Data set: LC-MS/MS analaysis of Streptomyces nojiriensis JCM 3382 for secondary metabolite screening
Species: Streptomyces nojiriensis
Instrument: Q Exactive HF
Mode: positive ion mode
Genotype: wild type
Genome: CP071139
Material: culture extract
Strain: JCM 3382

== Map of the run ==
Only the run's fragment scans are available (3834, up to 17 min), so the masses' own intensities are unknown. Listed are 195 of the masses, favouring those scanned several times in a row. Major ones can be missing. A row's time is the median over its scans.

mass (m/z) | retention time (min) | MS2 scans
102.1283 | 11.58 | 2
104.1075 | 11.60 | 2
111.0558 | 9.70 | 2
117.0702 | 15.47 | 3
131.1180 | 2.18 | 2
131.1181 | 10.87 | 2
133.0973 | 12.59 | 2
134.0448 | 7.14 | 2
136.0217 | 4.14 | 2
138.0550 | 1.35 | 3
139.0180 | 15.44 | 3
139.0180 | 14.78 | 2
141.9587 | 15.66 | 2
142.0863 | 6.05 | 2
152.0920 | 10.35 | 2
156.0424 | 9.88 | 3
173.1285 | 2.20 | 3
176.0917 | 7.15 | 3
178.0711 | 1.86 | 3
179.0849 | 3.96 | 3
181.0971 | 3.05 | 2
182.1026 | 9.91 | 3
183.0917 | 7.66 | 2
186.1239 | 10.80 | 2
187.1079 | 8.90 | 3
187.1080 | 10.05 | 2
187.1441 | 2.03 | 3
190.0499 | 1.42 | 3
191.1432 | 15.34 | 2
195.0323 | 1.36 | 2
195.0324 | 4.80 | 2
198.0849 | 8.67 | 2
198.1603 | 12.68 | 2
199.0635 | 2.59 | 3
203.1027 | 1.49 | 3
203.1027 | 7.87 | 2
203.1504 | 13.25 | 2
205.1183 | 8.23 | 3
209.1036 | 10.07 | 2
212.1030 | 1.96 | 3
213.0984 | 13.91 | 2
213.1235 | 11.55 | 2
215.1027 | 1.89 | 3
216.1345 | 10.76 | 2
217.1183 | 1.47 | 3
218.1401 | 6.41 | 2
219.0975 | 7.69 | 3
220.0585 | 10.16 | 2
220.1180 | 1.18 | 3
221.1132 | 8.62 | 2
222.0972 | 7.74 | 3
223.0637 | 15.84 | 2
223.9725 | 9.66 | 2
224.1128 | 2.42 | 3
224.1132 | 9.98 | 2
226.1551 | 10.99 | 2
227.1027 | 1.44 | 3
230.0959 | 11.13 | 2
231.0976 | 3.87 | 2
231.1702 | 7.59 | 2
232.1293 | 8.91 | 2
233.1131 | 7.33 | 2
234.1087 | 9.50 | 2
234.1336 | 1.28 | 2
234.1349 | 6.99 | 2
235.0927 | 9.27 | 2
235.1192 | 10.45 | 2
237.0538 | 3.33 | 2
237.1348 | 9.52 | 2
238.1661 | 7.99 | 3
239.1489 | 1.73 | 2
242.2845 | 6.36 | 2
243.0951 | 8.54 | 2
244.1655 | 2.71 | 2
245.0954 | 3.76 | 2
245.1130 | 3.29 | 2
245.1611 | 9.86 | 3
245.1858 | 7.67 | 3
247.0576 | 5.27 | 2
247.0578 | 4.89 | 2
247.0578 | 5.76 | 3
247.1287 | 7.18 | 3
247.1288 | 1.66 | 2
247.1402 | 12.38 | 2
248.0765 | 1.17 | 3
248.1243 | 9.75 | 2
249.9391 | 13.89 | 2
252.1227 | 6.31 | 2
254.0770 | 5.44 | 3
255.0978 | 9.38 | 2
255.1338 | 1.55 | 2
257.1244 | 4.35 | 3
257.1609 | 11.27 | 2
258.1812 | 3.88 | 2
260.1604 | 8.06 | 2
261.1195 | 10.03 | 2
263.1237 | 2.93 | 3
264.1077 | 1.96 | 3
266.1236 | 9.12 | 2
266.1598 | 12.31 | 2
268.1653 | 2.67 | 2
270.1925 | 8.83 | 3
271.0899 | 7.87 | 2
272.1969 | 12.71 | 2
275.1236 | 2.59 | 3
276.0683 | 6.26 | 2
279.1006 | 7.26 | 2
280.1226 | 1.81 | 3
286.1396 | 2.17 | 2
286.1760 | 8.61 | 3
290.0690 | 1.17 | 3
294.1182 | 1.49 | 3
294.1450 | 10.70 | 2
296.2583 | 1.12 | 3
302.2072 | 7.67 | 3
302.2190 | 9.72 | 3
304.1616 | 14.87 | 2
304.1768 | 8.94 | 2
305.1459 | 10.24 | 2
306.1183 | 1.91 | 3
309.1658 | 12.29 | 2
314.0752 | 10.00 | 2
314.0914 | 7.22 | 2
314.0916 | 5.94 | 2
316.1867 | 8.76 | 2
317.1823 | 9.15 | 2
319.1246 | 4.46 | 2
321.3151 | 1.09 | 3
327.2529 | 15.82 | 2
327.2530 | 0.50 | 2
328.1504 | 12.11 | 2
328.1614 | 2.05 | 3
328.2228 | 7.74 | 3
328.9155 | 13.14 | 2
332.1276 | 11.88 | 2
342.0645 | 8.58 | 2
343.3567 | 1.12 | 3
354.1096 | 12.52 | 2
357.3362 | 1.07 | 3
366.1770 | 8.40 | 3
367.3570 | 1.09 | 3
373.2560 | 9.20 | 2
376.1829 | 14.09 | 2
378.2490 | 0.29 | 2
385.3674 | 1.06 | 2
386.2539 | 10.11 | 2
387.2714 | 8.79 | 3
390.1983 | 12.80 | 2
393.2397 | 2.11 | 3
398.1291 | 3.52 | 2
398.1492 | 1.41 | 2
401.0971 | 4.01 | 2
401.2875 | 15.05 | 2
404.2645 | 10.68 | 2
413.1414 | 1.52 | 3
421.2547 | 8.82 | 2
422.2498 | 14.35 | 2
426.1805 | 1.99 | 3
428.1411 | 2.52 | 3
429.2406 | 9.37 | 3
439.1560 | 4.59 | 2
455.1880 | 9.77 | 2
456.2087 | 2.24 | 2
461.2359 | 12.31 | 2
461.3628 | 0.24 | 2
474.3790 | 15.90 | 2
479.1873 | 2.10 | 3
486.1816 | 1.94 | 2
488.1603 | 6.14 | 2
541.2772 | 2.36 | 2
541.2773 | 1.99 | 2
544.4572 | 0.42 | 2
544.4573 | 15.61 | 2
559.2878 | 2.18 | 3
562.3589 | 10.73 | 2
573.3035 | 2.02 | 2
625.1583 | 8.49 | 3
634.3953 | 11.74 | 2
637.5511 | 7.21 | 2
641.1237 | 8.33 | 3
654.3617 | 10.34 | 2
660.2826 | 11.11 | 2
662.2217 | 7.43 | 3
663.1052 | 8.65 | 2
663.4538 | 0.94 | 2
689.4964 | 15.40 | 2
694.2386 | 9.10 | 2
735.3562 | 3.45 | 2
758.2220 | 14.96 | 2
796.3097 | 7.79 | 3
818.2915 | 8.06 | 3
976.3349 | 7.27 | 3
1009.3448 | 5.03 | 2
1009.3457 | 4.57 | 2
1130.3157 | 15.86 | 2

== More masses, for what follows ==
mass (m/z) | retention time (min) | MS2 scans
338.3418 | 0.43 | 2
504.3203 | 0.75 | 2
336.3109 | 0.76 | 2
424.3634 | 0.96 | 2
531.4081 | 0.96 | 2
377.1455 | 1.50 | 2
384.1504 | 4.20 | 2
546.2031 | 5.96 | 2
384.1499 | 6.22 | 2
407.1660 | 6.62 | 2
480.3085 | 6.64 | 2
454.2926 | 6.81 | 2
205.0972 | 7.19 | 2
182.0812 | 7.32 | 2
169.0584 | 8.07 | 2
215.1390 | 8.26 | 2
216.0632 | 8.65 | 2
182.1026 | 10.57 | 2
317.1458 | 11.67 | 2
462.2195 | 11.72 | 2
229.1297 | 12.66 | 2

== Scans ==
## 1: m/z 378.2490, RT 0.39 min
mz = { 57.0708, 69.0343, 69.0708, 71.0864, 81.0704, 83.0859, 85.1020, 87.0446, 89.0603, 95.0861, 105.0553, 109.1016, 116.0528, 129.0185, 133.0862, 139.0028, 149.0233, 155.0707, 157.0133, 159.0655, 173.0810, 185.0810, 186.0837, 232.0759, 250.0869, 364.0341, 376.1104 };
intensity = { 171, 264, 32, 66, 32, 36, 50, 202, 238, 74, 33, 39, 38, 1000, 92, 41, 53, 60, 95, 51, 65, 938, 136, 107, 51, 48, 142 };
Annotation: Tentatively Tributyl citrate, CCCCOC(=O)CC(O)(CC(=O)OCCCC)C(=O)OCCCC or a related isomer (C18H32O7, [M+NH4]+).
Peaks: 57.0708 C4H9+; 69.0343 C4H5O+; 71.0864 C5H11+; 85.1020 C6H13+; 87.0446 C4H7O2+; 89.0603 C4H9O2+; 95.0861 C7H11+; 129.0185 C5H5O4+; 133.0862 C6H13O3+; 149.0233 C8H5O3+; 155.0707 C8H11O3+; 157.0133 C6H5O5+; 159.0655 C7H11O4+; 173.0810 C8H13O4+; 185.0810 C9H13O4+
Ranked candidates for C18H32O7 [M+NH4]+: Tributyl citrate, CCCCOC(=O)CC(O)(CC(=O)OCCCC)C(=O)OCCCC: 48%; tris(2-methylpropyl) 2-hydroxypropane-1,2,3-tricarboxylate, CC(C)COC(=O)CC(O)(CC(=O)OCC(C)C)C(=O)OCC(C)C: 12%; dibutyl 2-(1-butylperoxyethenyl)-2-hydroxybutanedioate, C=C(OOCCCC)C(O)(CC(=O)OCCCC)C(=O)OCCCC: 11%; CCCCCCCCOC(=O)CC(O)(CC(=O)OCCCC)C(=O)O: 4%; tributyl 1-hydroxypropane-1,2,3-tricarboxylate, CCCCOC(=O)CC(C(=O)OCCCC)C(O)C(=O)OCCCC: 3%; not listed: 22%

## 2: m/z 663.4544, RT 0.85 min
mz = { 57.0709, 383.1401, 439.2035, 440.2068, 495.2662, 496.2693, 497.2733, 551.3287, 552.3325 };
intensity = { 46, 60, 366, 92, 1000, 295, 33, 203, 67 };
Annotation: [M+H]+ of C42H63O4P, probably Tris(2,4-di-tert-butylphenyl)phosphate, CC(C)(C)c1ccc(OP(=O)(Oc2ccc(C(C)(C)C)cc2C(C)(C)C)Oc2ccc(C(C)(C)C)cc2C(C)(C)C)c(C(C)(C)C)c1. Likely class: Organic phosphoric acids and derivatives.
Peaks: 57.0709 C4H9+ from *C(C)(C)C; 439.2035 C26H32O4P+; 495.2662 C30H40O4P+ loss of C12H24; 551.3287 C34H48O4P+ loss of C8H16
Ranked candidates for C42H63O4P [M+H]+: Tris(2,4-di-tert-butylphenyl)phosphate, CC(C)(C)c1ccc(OP(=O)(Oc2ccc(C(C)(C)C)cc2C(C)(C)C)Oc2ccc(C(C)(C)C)cc2C(C)(C)C)c(C(C)(C)C)c1: 83%; not listed: 17%

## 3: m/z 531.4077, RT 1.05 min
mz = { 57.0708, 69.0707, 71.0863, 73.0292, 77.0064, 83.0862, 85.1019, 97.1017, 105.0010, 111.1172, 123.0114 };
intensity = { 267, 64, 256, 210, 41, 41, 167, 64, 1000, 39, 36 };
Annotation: [M+H]+ of C30H58O5S; probably CCCCCCCCCCCCOC(=O)CCSCCC(=O)OCCCCCCC(O)CCCCC or a near isomer. Likely class: Carboxylic acids and derivatives.
Peaks: 57.0708 C4H9+; 69.0707 C5H9+; 71.0863 C5H11+; 73.0292 C3H5O2+; 77.0064 C2H5OS+; 83.0862 C6H11+; 85.1019 C6H13+; 97.1017 C7H13+; 105.0010 C3H5O2S+

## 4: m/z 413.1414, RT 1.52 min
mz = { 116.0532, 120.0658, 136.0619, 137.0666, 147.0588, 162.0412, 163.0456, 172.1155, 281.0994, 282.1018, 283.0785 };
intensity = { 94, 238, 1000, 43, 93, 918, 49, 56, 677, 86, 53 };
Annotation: Tentative: N6-Threonylcarbamoyladenosine (C15H20N6O8, [M+H]+), CC(O)C(NC(=O)Nc1ncnc2c1ncn2C1OC(CO)C(O)C1O)C(=O)O, or a close isomer. Class: Nucleosides, nucleotides, and analogues / Purine nucleosides.
Peaks: 120.0658 C4H10NO3+; 136.0619 C5H6N5+; 162.0412 C6H4N5O+; 281.0994 C10H13N6O4+ loss of C5H8O4

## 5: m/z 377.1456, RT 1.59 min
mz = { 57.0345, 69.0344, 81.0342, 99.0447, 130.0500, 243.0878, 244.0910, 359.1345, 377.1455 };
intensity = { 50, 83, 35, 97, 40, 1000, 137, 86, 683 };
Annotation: [M+H]+ of C17H20N4O6: Riboflavin, Cc1cc2nc3c(=O)[nH]c(=O)nc-3n(CC(O)C(O)C(O)CO)c2cc1C. Likely class: Pteridines and derivatives.
Peaks: 57.0345 C3H5O+; 69.0344 C4H5O+; 99.0447 C5H7O2+; 377.1455 precursor
Ranked candidates for C17H20N4O6 [M+H]+: Riboflavin, Cc1cc2nc3c(=O)[nH]c(=O)nc-3n(CC(O)C(O)C(O)CO)c2cc1C: 90%; not listed: 10%

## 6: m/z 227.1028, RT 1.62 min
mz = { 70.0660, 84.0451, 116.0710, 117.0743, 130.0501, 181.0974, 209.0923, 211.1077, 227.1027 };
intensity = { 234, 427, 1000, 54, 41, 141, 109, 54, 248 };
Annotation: Putatively PyroGlu-Pro (C10H14N2O4, [M+H]+): O=C1CCC(C(=O)N2CCCC2C(=O)O)N1. Class: Carboxylic acids and derivatives.
Peaks: 70.0660 C4H8N+ pyrrolinium (proline/pyrrolidine immonium); 84.0451 C4H6NO+ from *C1CCC(=O)N1; 116.0710 C5H10NO2+ loss of C5H5NO2; 181.0974 C9H13N2O2+ loss of CH2O2; 209.0923 C10H13N2O3+ loss of H2O; 227.1027 precursor

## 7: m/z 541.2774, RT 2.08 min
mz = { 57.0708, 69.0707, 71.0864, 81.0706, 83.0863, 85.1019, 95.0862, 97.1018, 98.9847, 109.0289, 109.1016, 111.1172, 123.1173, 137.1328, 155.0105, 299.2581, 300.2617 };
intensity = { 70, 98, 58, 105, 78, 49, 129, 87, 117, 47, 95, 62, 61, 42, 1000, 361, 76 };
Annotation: Tentatively the lipid LPI 15:0 (C24H47O12P, [M+H-H2O]+).
Peaks: 57.0708 C4H9+; 69.0707 C5H9+; 71.0864 C5H11+; 81.0706 C6H9+; 83.0863 C6H11+; 85.1019 C6H13+; 95.0862 C7H11+; 97.1018 C7H13+; 98.9847 H4O4P+; 109.0289 C6H5O2+; 109.1016 C8H13+; 111.1172 C8H15+; 123.1173 C9H15+; 137.1328 C10H17+; 155.0105 C3H8O5P+; 299.2581 C18H35O3+

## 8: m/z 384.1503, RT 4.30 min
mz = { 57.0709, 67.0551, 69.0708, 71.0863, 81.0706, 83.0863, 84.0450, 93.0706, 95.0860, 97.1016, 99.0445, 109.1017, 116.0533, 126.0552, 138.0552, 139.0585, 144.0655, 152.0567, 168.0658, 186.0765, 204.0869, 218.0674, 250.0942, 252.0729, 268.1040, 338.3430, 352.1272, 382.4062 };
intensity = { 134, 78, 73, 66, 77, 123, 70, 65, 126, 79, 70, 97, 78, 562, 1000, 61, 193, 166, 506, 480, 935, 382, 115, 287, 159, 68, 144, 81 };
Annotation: Tentatively Glycan Lacto-N-biose, CC(=O)NC1C(O)OC(CO)C(O)C1OC1OC(CO)C(O)C(O)C1O or a related isomer (C14H25NO11, [M+H]+). Likely class: Organooxygen compounds.
Peaks: 57.0709 C4H9+; 67.0551 C5H7+; 69.0708 C5H9+; 71.0863 C5H11+; 81.0706 C6H9+; 83.0863 C6H11+; 84.0450 C4H6NO+; 93.0706 C7H9+; 95.0860 C7H11+; 97.1016 C7H13+; 99.0445 C5H7O2+; 109.1017 C8H13+; 126.0552 C6H8NO2+; 138.0552 C7H8NO2+; 144.0655 C6H10NO3+; 152.0567 C4H10NO5+; 168.0658 C8H10NO3+; 186.0765 C8H12NO4+ loss of C6H14O7; 204.0869 C8H14NO5+ loss of C6H12O6; 218.0674 C8H12NO6+ loss of C6H14O5; 252.0729 C8H14NO8+ loss of C6H12O3; 268.1040 C9H18NO8+ loss of C5H8O3

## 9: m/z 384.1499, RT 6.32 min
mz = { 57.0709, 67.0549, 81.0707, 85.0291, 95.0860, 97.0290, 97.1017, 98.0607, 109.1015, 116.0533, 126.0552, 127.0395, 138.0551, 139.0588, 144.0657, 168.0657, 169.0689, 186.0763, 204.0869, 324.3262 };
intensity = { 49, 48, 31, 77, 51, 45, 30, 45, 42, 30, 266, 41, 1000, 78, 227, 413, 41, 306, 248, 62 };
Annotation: [M+H]+ of C14H25NO11: Gal.beta.1-4GlcNAc, CC(=O)NC1C(O)OC(CO)C(OC2OC(CO)C(O)C(O)C2O)C1O, or an isomer much like it. Likely class: Organooxygen compounds.
Peaks: 57.0709 C4H9+; 67.0549 C5H7+; 85.0291 C4H5O2+; 95.0860 C7H11+; 97.0290 C5H5O2+; 98.0607 C5H8NO+; 109.1015 C8H13+; 126.0552 C6H8NO2+; 127.0395 C6H7O3+; 138.0551 C7H8NO2+; 144.0657 C6H10NO3+; 168.0657 C8H10NO3+; 186.0763 C8H12NO4+ loss of C6H14O7; 204.0869 C8H14NO5+ loss of C6H12O6
Ranked candidates for C14H25NO11 [M+H]+: Gal.beta.1-4GlcNAc, CC(=O)NC1C(O)OC(CO)C(OC2OC(CO)C(O)C(O)C2O)C1O: 13%; Glycan Lacto-N-biose, CC(=O)NC1C(O)OC(CO)C(O)C1OC1OC(CO)C(O)C(O)C1O: 13%; beta-Galp-(1->6)-GlcNAcp, CC(=O)NC1C(O)OC(COC2OC(CO)C(O)C(O)C2O)C(O)C1O: 7%; beta-GalpNAc-(1->2)-Galp, CC(=O)NC1C(OC2C(O)OC(CO)C(O)C2O)OC(CO)C(O)C1O: 3%; not listed: 64%

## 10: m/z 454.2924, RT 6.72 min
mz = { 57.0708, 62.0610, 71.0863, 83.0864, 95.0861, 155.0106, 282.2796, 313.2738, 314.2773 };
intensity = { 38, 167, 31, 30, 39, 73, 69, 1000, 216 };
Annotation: lysophosphatidylethanolamine; LPE 16:0; C21H44NO7P; [M+H]+. Branching and the place of the chain on the backbone are not determined.
Peaks: 62.0610 C2H8NO+; 155.0106 C3H8O5P+; 282.2796 C18H36NO+ loss of C3H9O6P; 313.2738 C19H37O3+ loss of C2H8NO4P

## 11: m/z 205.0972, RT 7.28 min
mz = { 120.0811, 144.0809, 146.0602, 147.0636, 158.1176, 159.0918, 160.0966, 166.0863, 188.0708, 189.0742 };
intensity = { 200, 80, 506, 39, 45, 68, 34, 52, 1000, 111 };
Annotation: [M+H]+, C11H12N2O2, NC(Cc1c[nH]c2ccccc12)C(=O)O, Tryptophan [level 2] The spectrum does not separate it from O=C(O)CNCc1c[nH]c2ccccc12. (Indoles and derivatives).
Peaks: 144.0809 C10H10N+ loss of CH3NO2; 146.0602 C9H8NO+ loss of C2H5NO; 159.0918 C10H11N2+ loss of CH2O2; 188.0708 C11H10NO2+ loss of NH3

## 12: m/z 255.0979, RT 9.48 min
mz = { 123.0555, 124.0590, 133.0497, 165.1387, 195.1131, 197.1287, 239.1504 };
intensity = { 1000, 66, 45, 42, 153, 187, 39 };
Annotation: [M]+ of C11H15N2O5, probably Nicotinamide riboside, NC(=O)c1ccc[n+](C2OC(CO)C(O)C2O)c1. Likely class: Organooxygen compounds.
Peaks: 123.0555 C6H7N2O+ loss of C5H8O4; 133.0497 C5H9O4+ from *C1OC(CO)C(O)C1O
Ranked candidates for C11H15N2O5 [M]+: Nicotinamide riboside, NC(=O)c1ccc[n+](C2OC(CO)C(O)C2O)c1: 84%; NC(=O)c1ccc[n+](C2(CO)OCC(O)C2O)c1: 10%; not listed: 6%

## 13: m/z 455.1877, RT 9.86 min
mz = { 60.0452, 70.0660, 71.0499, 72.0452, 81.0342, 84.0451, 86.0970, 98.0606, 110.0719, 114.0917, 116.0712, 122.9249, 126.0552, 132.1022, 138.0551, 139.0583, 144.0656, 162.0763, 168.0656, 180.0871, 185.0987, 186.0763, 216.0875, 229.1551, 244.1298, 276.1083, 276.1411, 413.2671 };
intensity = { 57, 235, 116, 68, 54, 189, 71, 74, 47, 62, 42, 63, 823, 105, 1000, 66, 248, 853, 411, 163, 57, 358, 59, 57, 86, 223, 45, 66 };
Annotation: [M+H]+ of C17H30N2O12; probably (NAG)(MUR)-None, CC(=O)NC1C(OC2C(CO)OC(O)C(N)C2OC(C)C(=O)O)OC(CO)C(O)C1O or a near isomer. Likely class: Organooxygen compounds.
Peaks: 60.0452 C2H6NO+; 70.0660 C4H8N+; 71.0499 C4H7O+; 72.0452 C3H6NO+; 81.0342 C5H5O+; 84.0451 C4H6NO+; 86.0970 C5H12N+; 98.0606 C5H8NO+; 114.0917 C6H12NO+; 116.0712 C5H10NO2+; 126.0552 C6H8NO2+; 132.1022 C6H14NO2+; 138.0551 C7H8NO2+; 144.0656 C6H10NO3+; 162.0763 C6H12NO4+; 168.0656 C8H10NO3+; 180.0871 C6H14NO5+; 186.0763 C8H12NO4+; 216.0875 C9H14NO5+; 229.1551 C11H21N2O3+; 276.1083 C11H18NO7+ loss of C6H13NO5

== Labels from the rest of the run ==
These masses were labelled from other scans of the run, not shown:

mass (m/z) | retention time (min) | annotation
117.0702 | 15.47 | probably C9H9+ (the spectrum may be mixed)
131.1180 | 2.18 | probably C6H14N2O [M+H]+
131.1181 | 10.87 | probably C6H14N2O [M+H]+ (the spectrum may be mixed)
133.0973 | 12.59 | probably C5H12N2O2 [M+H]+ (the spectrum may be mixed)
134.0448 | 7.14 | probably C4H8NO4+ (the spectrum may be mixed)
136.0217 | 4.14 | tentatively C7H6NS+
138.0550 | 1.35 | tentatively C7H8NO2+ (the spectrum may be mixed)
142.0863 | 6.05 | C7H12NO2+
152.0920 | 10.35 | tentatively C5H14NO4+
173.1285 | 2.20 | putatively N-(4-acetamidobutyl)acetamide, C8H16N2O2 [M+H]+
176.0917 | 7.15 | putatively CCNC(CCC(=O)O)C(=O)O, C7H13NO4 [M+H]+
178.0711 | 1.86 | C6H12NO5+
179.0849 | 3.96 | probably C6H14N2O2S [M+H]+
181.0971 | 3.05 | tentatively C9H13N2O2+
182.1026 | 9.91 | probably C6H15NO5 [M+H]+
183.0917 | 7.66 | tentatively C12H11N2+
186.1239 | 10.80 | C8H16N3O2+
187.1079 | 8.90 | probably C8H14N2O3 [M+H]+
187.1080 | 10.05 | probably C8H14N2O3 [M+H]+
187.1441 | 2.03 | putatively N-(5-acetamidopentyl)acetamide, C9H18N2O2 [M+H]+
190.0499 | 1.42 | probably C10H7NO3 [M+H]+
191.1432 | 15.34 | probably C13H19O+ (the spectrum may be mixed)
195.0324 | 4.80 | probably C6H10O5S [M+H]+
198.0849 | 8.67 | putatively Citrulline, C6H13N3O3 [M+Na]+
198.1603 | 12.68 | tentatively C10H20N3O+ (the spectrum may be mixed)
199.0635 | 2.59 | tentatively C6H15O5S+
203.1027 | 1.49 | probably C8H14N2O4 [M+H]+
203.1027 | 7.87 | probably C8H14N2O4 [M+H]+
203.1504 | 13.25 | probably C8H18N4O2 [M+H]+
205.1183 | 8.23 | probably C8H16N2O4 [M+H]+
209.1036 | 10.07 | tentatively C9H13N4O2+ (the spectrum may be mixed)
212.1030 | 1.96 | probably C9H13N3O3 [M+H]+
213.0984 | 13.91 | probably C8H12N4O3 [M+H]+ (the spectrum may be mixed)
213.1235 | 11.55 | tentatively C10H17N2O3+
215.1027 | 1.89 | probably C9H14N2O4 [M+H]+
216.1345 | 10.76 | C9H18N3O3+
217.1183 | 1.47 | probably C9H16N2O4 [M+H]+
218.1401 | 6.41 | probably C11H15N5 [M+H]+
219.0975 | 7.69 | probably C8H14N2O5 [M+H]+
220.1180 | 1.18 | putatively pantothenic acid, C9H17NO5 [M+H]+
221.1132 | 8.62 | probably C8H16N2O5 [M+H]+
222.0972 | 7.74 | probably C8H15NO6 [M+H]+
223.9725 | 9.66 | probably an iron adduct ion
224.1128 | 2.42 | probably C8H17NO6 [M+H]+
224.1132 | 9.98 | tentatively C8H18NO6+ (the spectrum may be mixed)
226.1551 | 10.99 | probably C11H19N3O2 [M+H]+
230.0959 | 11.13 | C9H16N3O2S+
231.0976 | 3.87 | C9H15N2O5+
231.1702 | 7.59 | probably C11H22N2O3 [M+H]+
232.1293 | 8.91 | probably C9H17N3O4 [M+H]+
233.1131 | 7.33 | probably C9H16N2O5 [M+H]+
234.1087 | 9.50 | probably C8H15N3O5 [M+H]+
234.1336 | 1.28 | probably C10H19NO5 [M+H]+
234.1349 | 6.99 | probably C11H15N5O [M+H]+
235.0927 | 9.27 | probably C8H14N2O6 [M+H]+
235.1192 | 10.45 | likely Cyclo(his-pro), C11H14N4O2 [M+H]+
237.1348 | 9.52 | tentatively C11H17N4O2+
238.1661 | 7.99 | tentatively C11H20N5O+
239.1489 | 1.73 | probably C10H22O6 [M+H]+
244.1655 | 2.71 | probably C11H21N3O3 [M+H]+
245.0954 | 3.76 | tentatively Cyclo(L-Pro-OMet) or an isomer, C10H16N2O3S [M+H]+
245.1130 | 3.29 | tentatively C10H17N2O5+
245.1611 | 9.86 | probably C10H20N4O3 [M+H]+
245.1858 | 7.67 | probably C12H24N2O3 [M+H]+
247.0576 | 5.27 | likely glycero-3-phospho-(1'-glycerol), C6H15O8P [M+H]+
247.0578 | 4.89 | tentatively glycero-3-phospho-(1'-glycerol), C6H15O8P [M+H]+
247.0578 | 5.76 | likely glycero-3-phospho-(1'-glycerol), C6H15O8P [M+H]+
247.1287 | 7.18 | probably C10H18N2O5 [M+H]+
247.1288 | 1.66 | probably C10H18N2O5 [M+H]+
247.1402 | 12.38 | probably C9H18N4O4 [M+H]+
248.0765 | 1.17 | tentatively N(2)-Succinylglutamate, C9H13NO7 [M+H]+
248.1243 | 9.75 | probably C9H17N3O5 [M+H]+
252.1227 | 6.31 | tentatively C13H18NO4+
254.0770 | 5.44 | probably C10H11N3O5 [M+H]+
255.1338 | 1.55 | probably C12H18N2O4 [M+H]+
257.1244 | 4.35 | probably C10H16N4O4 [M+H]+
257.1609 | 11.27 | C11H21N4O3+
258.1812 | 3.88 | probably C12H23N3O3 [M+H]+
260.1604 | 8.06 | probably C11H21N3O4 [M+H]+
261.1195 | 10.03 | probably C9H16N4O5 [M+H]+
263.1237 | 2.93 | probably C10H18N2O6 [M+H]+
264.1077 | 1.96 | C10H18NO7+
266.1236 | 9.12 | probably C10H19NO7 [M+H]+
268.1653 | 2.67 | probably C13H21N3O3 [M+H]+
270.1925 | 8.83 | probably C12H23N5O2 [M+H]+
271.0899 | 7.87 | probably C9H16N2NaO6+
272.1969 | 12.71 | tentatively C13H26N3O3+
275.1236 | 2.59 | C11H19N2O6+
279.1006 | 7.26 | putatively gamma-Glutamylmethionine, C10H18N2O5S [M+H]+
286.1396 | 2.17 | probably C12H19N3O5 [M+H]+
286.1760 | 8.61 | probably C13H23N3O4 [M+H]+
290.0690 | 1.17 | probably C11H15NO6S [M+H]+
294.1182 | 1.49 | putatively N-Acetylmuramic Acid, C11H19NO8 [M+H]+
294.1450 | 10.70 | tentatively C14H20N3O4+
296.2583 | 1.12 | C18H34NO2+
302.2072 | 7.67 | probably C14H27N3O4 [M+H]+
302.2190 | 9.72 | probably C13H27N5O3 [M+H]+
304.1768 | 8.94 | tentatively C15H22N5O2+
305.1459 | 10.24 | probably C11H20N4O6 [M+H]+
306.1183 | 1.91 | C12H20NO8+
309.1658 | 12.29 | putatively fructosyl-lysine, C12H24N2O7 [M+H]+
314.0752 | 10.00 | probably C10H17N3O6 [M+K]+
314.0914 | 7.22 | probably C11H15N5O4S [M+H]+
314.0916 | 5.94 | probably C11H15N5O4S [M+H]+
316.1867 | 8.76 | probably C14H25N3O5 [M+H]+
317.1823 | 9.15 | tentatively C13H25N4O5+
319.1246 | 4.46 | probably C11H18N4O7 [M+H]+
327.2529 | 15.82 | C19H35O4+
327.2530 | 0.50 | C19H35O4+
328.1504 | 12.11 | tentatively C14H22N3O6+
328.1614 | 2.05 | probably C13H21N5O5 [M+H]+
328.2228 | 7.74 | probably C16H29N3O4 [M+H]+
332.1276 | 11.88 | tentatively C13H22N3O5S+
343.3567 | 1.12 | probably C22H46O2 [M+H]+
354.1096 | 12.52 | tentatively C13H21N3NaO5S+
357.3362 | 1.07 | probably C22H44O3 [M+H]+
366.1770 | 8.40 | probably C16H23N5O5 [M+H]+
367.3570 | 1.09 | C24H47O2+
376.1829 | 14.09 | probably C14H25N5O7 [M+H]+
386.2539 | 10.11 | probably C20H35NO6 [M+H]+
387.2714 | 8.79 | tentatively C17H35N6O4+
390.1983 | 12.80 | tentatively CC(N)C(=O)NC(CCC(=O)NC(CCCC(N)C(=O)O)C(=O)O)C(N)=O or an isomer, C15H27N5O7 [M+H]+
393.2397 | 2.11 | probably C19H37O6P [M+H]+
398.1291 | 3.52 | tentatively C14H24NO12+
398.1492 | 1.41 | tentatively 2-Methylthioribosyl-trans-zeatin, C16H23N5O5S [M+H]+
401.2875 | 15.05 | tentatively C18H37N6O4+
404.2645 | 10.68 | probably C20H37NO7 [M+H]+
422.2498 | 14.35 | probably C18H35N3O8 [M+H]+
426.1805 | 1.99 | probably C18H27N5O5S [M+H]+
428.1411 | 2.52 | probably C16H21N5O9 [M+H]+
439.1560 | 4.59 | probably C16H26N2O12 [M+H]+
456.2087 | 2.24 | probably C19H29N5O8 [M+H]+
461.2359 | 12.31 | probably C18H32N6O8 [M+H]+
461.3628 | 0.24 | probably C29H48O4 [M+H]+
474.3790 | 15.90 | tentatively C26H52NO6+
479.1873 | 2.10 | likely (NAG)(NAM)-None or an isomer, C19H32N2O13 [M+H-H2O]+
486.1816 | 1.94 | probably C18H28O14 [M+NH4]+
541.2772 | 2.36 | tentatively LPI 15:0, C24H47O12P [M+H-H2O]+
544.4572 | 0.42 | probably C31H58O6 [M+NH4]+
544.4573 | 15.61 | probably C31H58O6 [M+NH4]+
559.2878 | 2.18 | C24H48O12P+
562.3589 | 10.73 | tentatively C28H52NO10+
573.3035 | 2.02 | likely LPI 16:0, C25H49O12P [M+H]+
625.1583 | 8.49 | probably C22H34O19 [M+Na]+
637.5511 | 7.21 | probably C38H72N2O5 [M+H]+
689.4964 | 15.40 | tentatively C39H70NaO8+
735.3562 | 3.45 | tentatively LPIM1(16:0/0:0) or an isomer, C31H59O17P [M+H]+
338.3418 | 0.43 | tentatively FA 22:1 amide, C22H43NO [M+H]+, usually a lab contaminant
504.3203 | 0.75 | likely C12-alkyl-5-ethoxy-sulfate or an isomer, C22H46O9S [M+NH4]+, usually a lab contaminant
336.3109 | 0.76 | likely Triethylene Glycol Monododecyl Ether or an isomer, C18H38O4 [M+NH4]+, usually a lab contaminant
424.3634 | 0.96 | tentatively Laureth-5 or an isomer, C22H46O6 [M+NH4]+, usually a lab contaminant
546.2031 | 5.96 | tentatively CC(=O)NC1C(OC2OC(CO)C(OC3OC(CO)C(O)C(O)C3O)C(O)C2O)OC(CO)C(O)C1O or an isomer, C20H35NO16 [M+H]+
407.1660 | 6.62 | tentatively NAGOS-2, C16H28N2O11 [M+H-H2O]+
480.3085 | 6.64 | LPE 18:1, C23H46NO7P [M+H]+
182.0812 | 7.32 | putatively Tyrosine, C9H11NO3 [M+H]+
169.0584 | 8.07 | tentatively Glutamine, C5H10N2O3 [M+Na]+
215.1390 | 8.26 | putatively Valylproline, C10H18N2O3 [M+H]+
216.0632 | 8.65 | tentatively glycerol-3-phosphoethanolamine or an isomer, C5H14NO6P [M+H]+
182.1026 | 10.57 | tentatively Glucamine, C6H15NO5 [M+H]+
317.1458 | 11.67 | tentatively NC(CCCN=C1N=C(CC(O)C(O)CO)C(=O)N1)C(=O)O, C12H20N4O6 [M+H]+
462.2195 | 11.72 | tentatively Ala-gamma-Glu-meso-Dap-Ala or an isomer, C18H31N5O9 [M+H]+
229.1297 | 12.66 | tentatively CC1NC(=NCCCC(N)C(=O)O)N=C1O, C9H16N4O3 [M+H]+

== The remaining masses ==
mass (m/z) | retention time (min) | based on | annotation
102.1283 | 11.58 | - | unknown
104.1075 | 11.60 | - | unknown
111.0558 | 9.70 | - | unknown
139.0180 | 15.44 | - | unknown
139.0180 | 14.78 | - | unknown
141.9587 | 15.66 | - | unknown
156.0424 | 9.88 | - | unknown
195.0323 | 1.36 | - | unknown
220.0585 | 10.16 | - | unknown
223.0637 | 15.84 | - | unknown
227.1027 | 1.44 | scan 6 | putatively PyroGlu-Pro, C10H14N2O4 [M+H]+
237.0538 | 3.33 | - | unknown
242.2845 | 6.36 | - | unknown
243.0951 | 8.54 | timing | probably [M+Na]+ of the molecule that gives 221.1132 (C8H16N2O5)
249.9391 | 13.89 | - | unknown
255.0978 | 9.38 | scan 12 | likely Nicotinamide riboside, C11H15N2O5 [M]+
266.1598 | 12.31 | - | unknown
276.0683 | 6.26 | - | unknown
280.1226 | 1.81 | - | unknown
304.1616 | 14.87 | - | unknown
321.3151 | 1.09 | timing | probably [M+H-2H2O]+ of the molecule that gives 357.3362 (C22H44O3)
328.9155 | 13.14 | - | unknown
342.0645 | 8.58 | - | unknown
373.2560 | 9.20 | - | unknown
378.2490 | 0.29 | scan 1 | tentatively Tributyl citrate or an isomer, C18H32O7 [M+NH4]+, usually a lab contaminant
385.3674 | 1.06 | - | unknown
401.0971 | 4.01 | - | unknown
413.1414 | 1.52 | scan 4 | tentatively N6-Threonylcarbamoyladenosine or an isomer, C15H20N6O8 [M+H]+
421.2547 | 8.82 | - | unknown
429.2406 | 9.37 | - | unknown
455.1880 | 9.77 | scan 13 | likely (NAG)(MUR)-None or an isomer, C17H30N2O12 [M+H]+
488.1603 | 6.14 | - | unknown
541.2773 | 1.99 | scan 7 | tentatively LPI 15:0, C24H47O12P [M+H-H2O]+
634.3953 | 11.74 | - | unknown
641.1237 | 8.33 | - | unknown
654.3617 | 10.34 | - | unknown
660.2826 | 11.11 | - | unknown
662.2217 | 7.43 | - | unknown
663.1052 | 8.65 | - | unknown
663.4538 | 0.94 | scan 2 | likely Tris(2,4-di-tert-butylphenyl)phosphate, C42H63O4P [M+H]+, usually a lab contaminant
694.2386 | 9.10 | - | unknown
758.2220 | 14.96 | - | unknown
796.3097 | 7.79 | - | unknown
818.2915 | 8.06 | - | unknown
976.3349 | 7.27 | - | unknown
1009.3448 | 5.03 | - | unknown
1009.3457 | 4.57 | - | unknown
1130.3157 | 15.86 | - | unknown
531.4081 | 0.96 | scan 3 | likely CCCCCCCCCCCCOC(=O)CCSCCC(=O)OCCCCCCC(O)CCCCC or an isomer, C30H58O5S [M+H]+, usually a lab contaminant
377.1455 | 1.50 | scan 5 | Riboflavin, C17H20N4O6 [M+H]+
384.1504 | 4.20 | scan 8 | tentatively Glycan Lacto-N-biose or an isomer, C14H25NO11 [M+H]+
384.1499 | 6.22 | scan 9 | Gal.beta.1-4GlcNAc or an isomer, C14H25NO11 [M+H]+
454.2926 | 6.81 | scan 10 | LPE 16:0, C21H44NO7P [M+H]+
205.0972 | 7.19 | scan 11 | putatively Tryptophan or an isomer, C11H12N2O2 [M+H]+

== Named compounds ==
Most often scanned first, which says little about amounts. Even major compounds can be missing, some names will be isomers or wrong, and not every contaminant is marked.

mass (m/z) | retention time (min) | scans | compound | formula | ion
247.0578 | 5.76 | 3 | likely glycero-3-phospho-(1'-glycerol) | C6H15O8P | [M+H]+
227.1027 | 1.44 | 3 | putatively PyroGlu-Pro | C10H14N2O4 | [M+H]+
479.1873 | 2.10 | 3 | likely (NAG)(NAM)-None or an isomer | C19H32N2O13 | [M+H-H2O]+
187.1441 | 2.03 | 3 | putatively N-(5-acetamidopentyl)acetamide | C9H18N2O2 | [M+H]+
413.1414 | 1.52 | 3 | tentatively N6-Threonylcarbamoyladenosine or an isomer | C15H20N6O8 | [M+H]+
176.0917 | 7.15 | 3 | putatively CCNC(CCC(=O)O)C(=O)O | C7H13NO4 | [M+H]+
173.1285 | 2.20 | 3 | putatively N-(4-acetamidobutyl)acetamide | C8H16N2O2 | [M+H]+
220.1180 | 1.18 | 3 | putatively pantothenic acid | C9H17NO5 | [M+H]+
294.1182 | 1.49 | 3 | putatively N-Acetylmuramic Acid | C11H19NO8 | [M+H]+
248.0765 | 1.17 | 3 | tentatively N(2)-Succinylglutamate | C9H13NO7 | [M+H]+
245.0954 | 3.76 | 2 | tentatively Cyclo(L-Pro-OMet) or an isomer | C10H16N2O3S | [M+H]+
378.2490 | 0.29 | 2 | tentatively Tributyl citrate or an isomer, usually a lab contaminant | C18H32O7 | [M+NH4]+
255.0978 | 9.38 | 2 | likely Nicotinamide riboside | C11H15N2O5 | [M]+
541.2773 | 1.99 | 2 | tentatively LPI 15:0 | C24H47O12P | [M+H-H2O]+
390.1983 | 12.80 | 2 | tentatively CC(N)C(=O)NC(CCC(=O)NC(CCCC(N)C(=O)O)C(=O)O)C(N)=O or an isomer | C15H27N5O7 | [M+H]+
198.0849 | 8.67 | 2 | putatively Citrulline | C6H13N3O3 | [M+Na]+
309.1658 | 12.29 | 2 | putatively fructosyl-lysine | C12H24N2O7 | [M+H]+
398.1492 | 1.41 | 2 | tentatively 2-Methylthioribosyl-trans-zeatin | C16H23N5O5S | [M+H]+
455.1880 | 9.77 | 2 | likely (NAG)(MUR)-None or an isomer | C17H30N2O12 | [M+H]+
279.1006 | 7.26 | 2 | putatively gamma-Glutamylmethionine | C10H18N2O5S | [M+H]+
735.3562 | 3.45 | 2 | tentatively LPIM1(16:0/0:0) or an isomer | C31H59O17P | [M+H]+
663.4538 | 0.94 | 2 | likely Tris(2,4-di-tert-butylphenyl)phosphate, usually a lab contaminant | C42H63O4P | [M+H]+
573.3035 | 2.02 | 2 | likely LPI 16:0 | C25H49O12P | [M+H]+
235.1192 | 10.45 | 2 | likely Cyclo(his-pro) | C11H14N4O2 | [M+H]+
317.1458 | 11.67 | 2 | tentatively NC(CCCN=C1N=C(CC(O)C(O)CO)C(=O)N1)C(=O)O | C12H20N4O6 | [M+H]+
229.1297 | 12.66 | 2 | tentatively CC1NC(=NCCCC(N)C(=O)O)N=C1O | C9H16N4O3 | [M+H]+
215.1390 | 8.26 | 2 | putatively Valylproline | C10H18N2O3 | [M+H]+
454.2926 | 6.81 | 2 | LPE 16:0 | C21H44NO7P | [M+H]+
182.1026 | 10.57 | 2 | tentatively Glucamine | C6H15NO5 | [M+H]+
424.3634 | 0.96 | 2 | tentatively Laureth-5 or an isomer, usually a lab contaminant | C22H46O6 | [M+NH4]+
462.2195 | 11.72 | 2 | tentatively Ala-gamma-Glu-meso-Dap-Ala or an isomer | C18H31N5O9 | [M+H]+
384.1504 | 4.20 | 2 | tentatively Glycan Lacto-N-biose or an isomer | C14H25NO11 | [M+H]+
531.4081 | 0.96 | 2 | likely CCCCCCCCCCCCOC(=O)CCSCCC(=O)OCCCCCCC(O)CCCCC or an isomer, usually a lab contaminant | C30H58O5S | [M+H]+
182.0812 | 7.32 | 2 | putatively Tyrosine | C9H11NO3 | [M+H]+
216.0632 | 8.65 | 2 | tentatively glycerol-3-phosphoethanolamine or an isomer | C5H14NO6P | [M+H]+
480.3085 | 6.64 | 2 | LPE 18:1 | C23H46NO7P | [M+H]+
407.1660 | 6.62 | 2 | tentatively NAGOS-2 | C16H28N2O11 | [M+H-H2O]+
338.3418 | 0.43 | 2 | tentatively FA 22:1 amide, usually a lab contaminant | C22H43NO | [M+H]+
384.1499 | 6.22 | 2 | Gal.beta.1-4GlcNAc or an isomer | C14H25NO11 | [M+H]+
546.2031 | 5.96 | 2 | tentatively CC(=O)NC1C(OC2OC(CO)C(OC3OC(CO)C(O)C(O)C3O)C(O)C2O)OC(CO)C(O)C1O or an isomer | C20H35NO16 | [M+H]+
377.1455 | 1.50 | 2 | Riboflavin | C17H20N4O6 | [M+H]+
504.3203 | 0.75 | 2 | likely C12-alkyl-5-ethoxy-sulfate or an isomer, usually a lab contaminant | C22H46O9S | [M+NH4]+
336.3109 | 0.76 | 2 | likely Triethylene Glycol Monododecyl Ether or an isomer, usually a lab contaminant | C18H38O4 | [M+NH4]+
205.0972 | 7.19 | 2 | putatively Tryptophan or an isomer | C11H12N2O2 | [M+H]+
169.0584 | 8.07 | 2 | tentatively Glutamine | C5H10N2O3 | [M+Na]+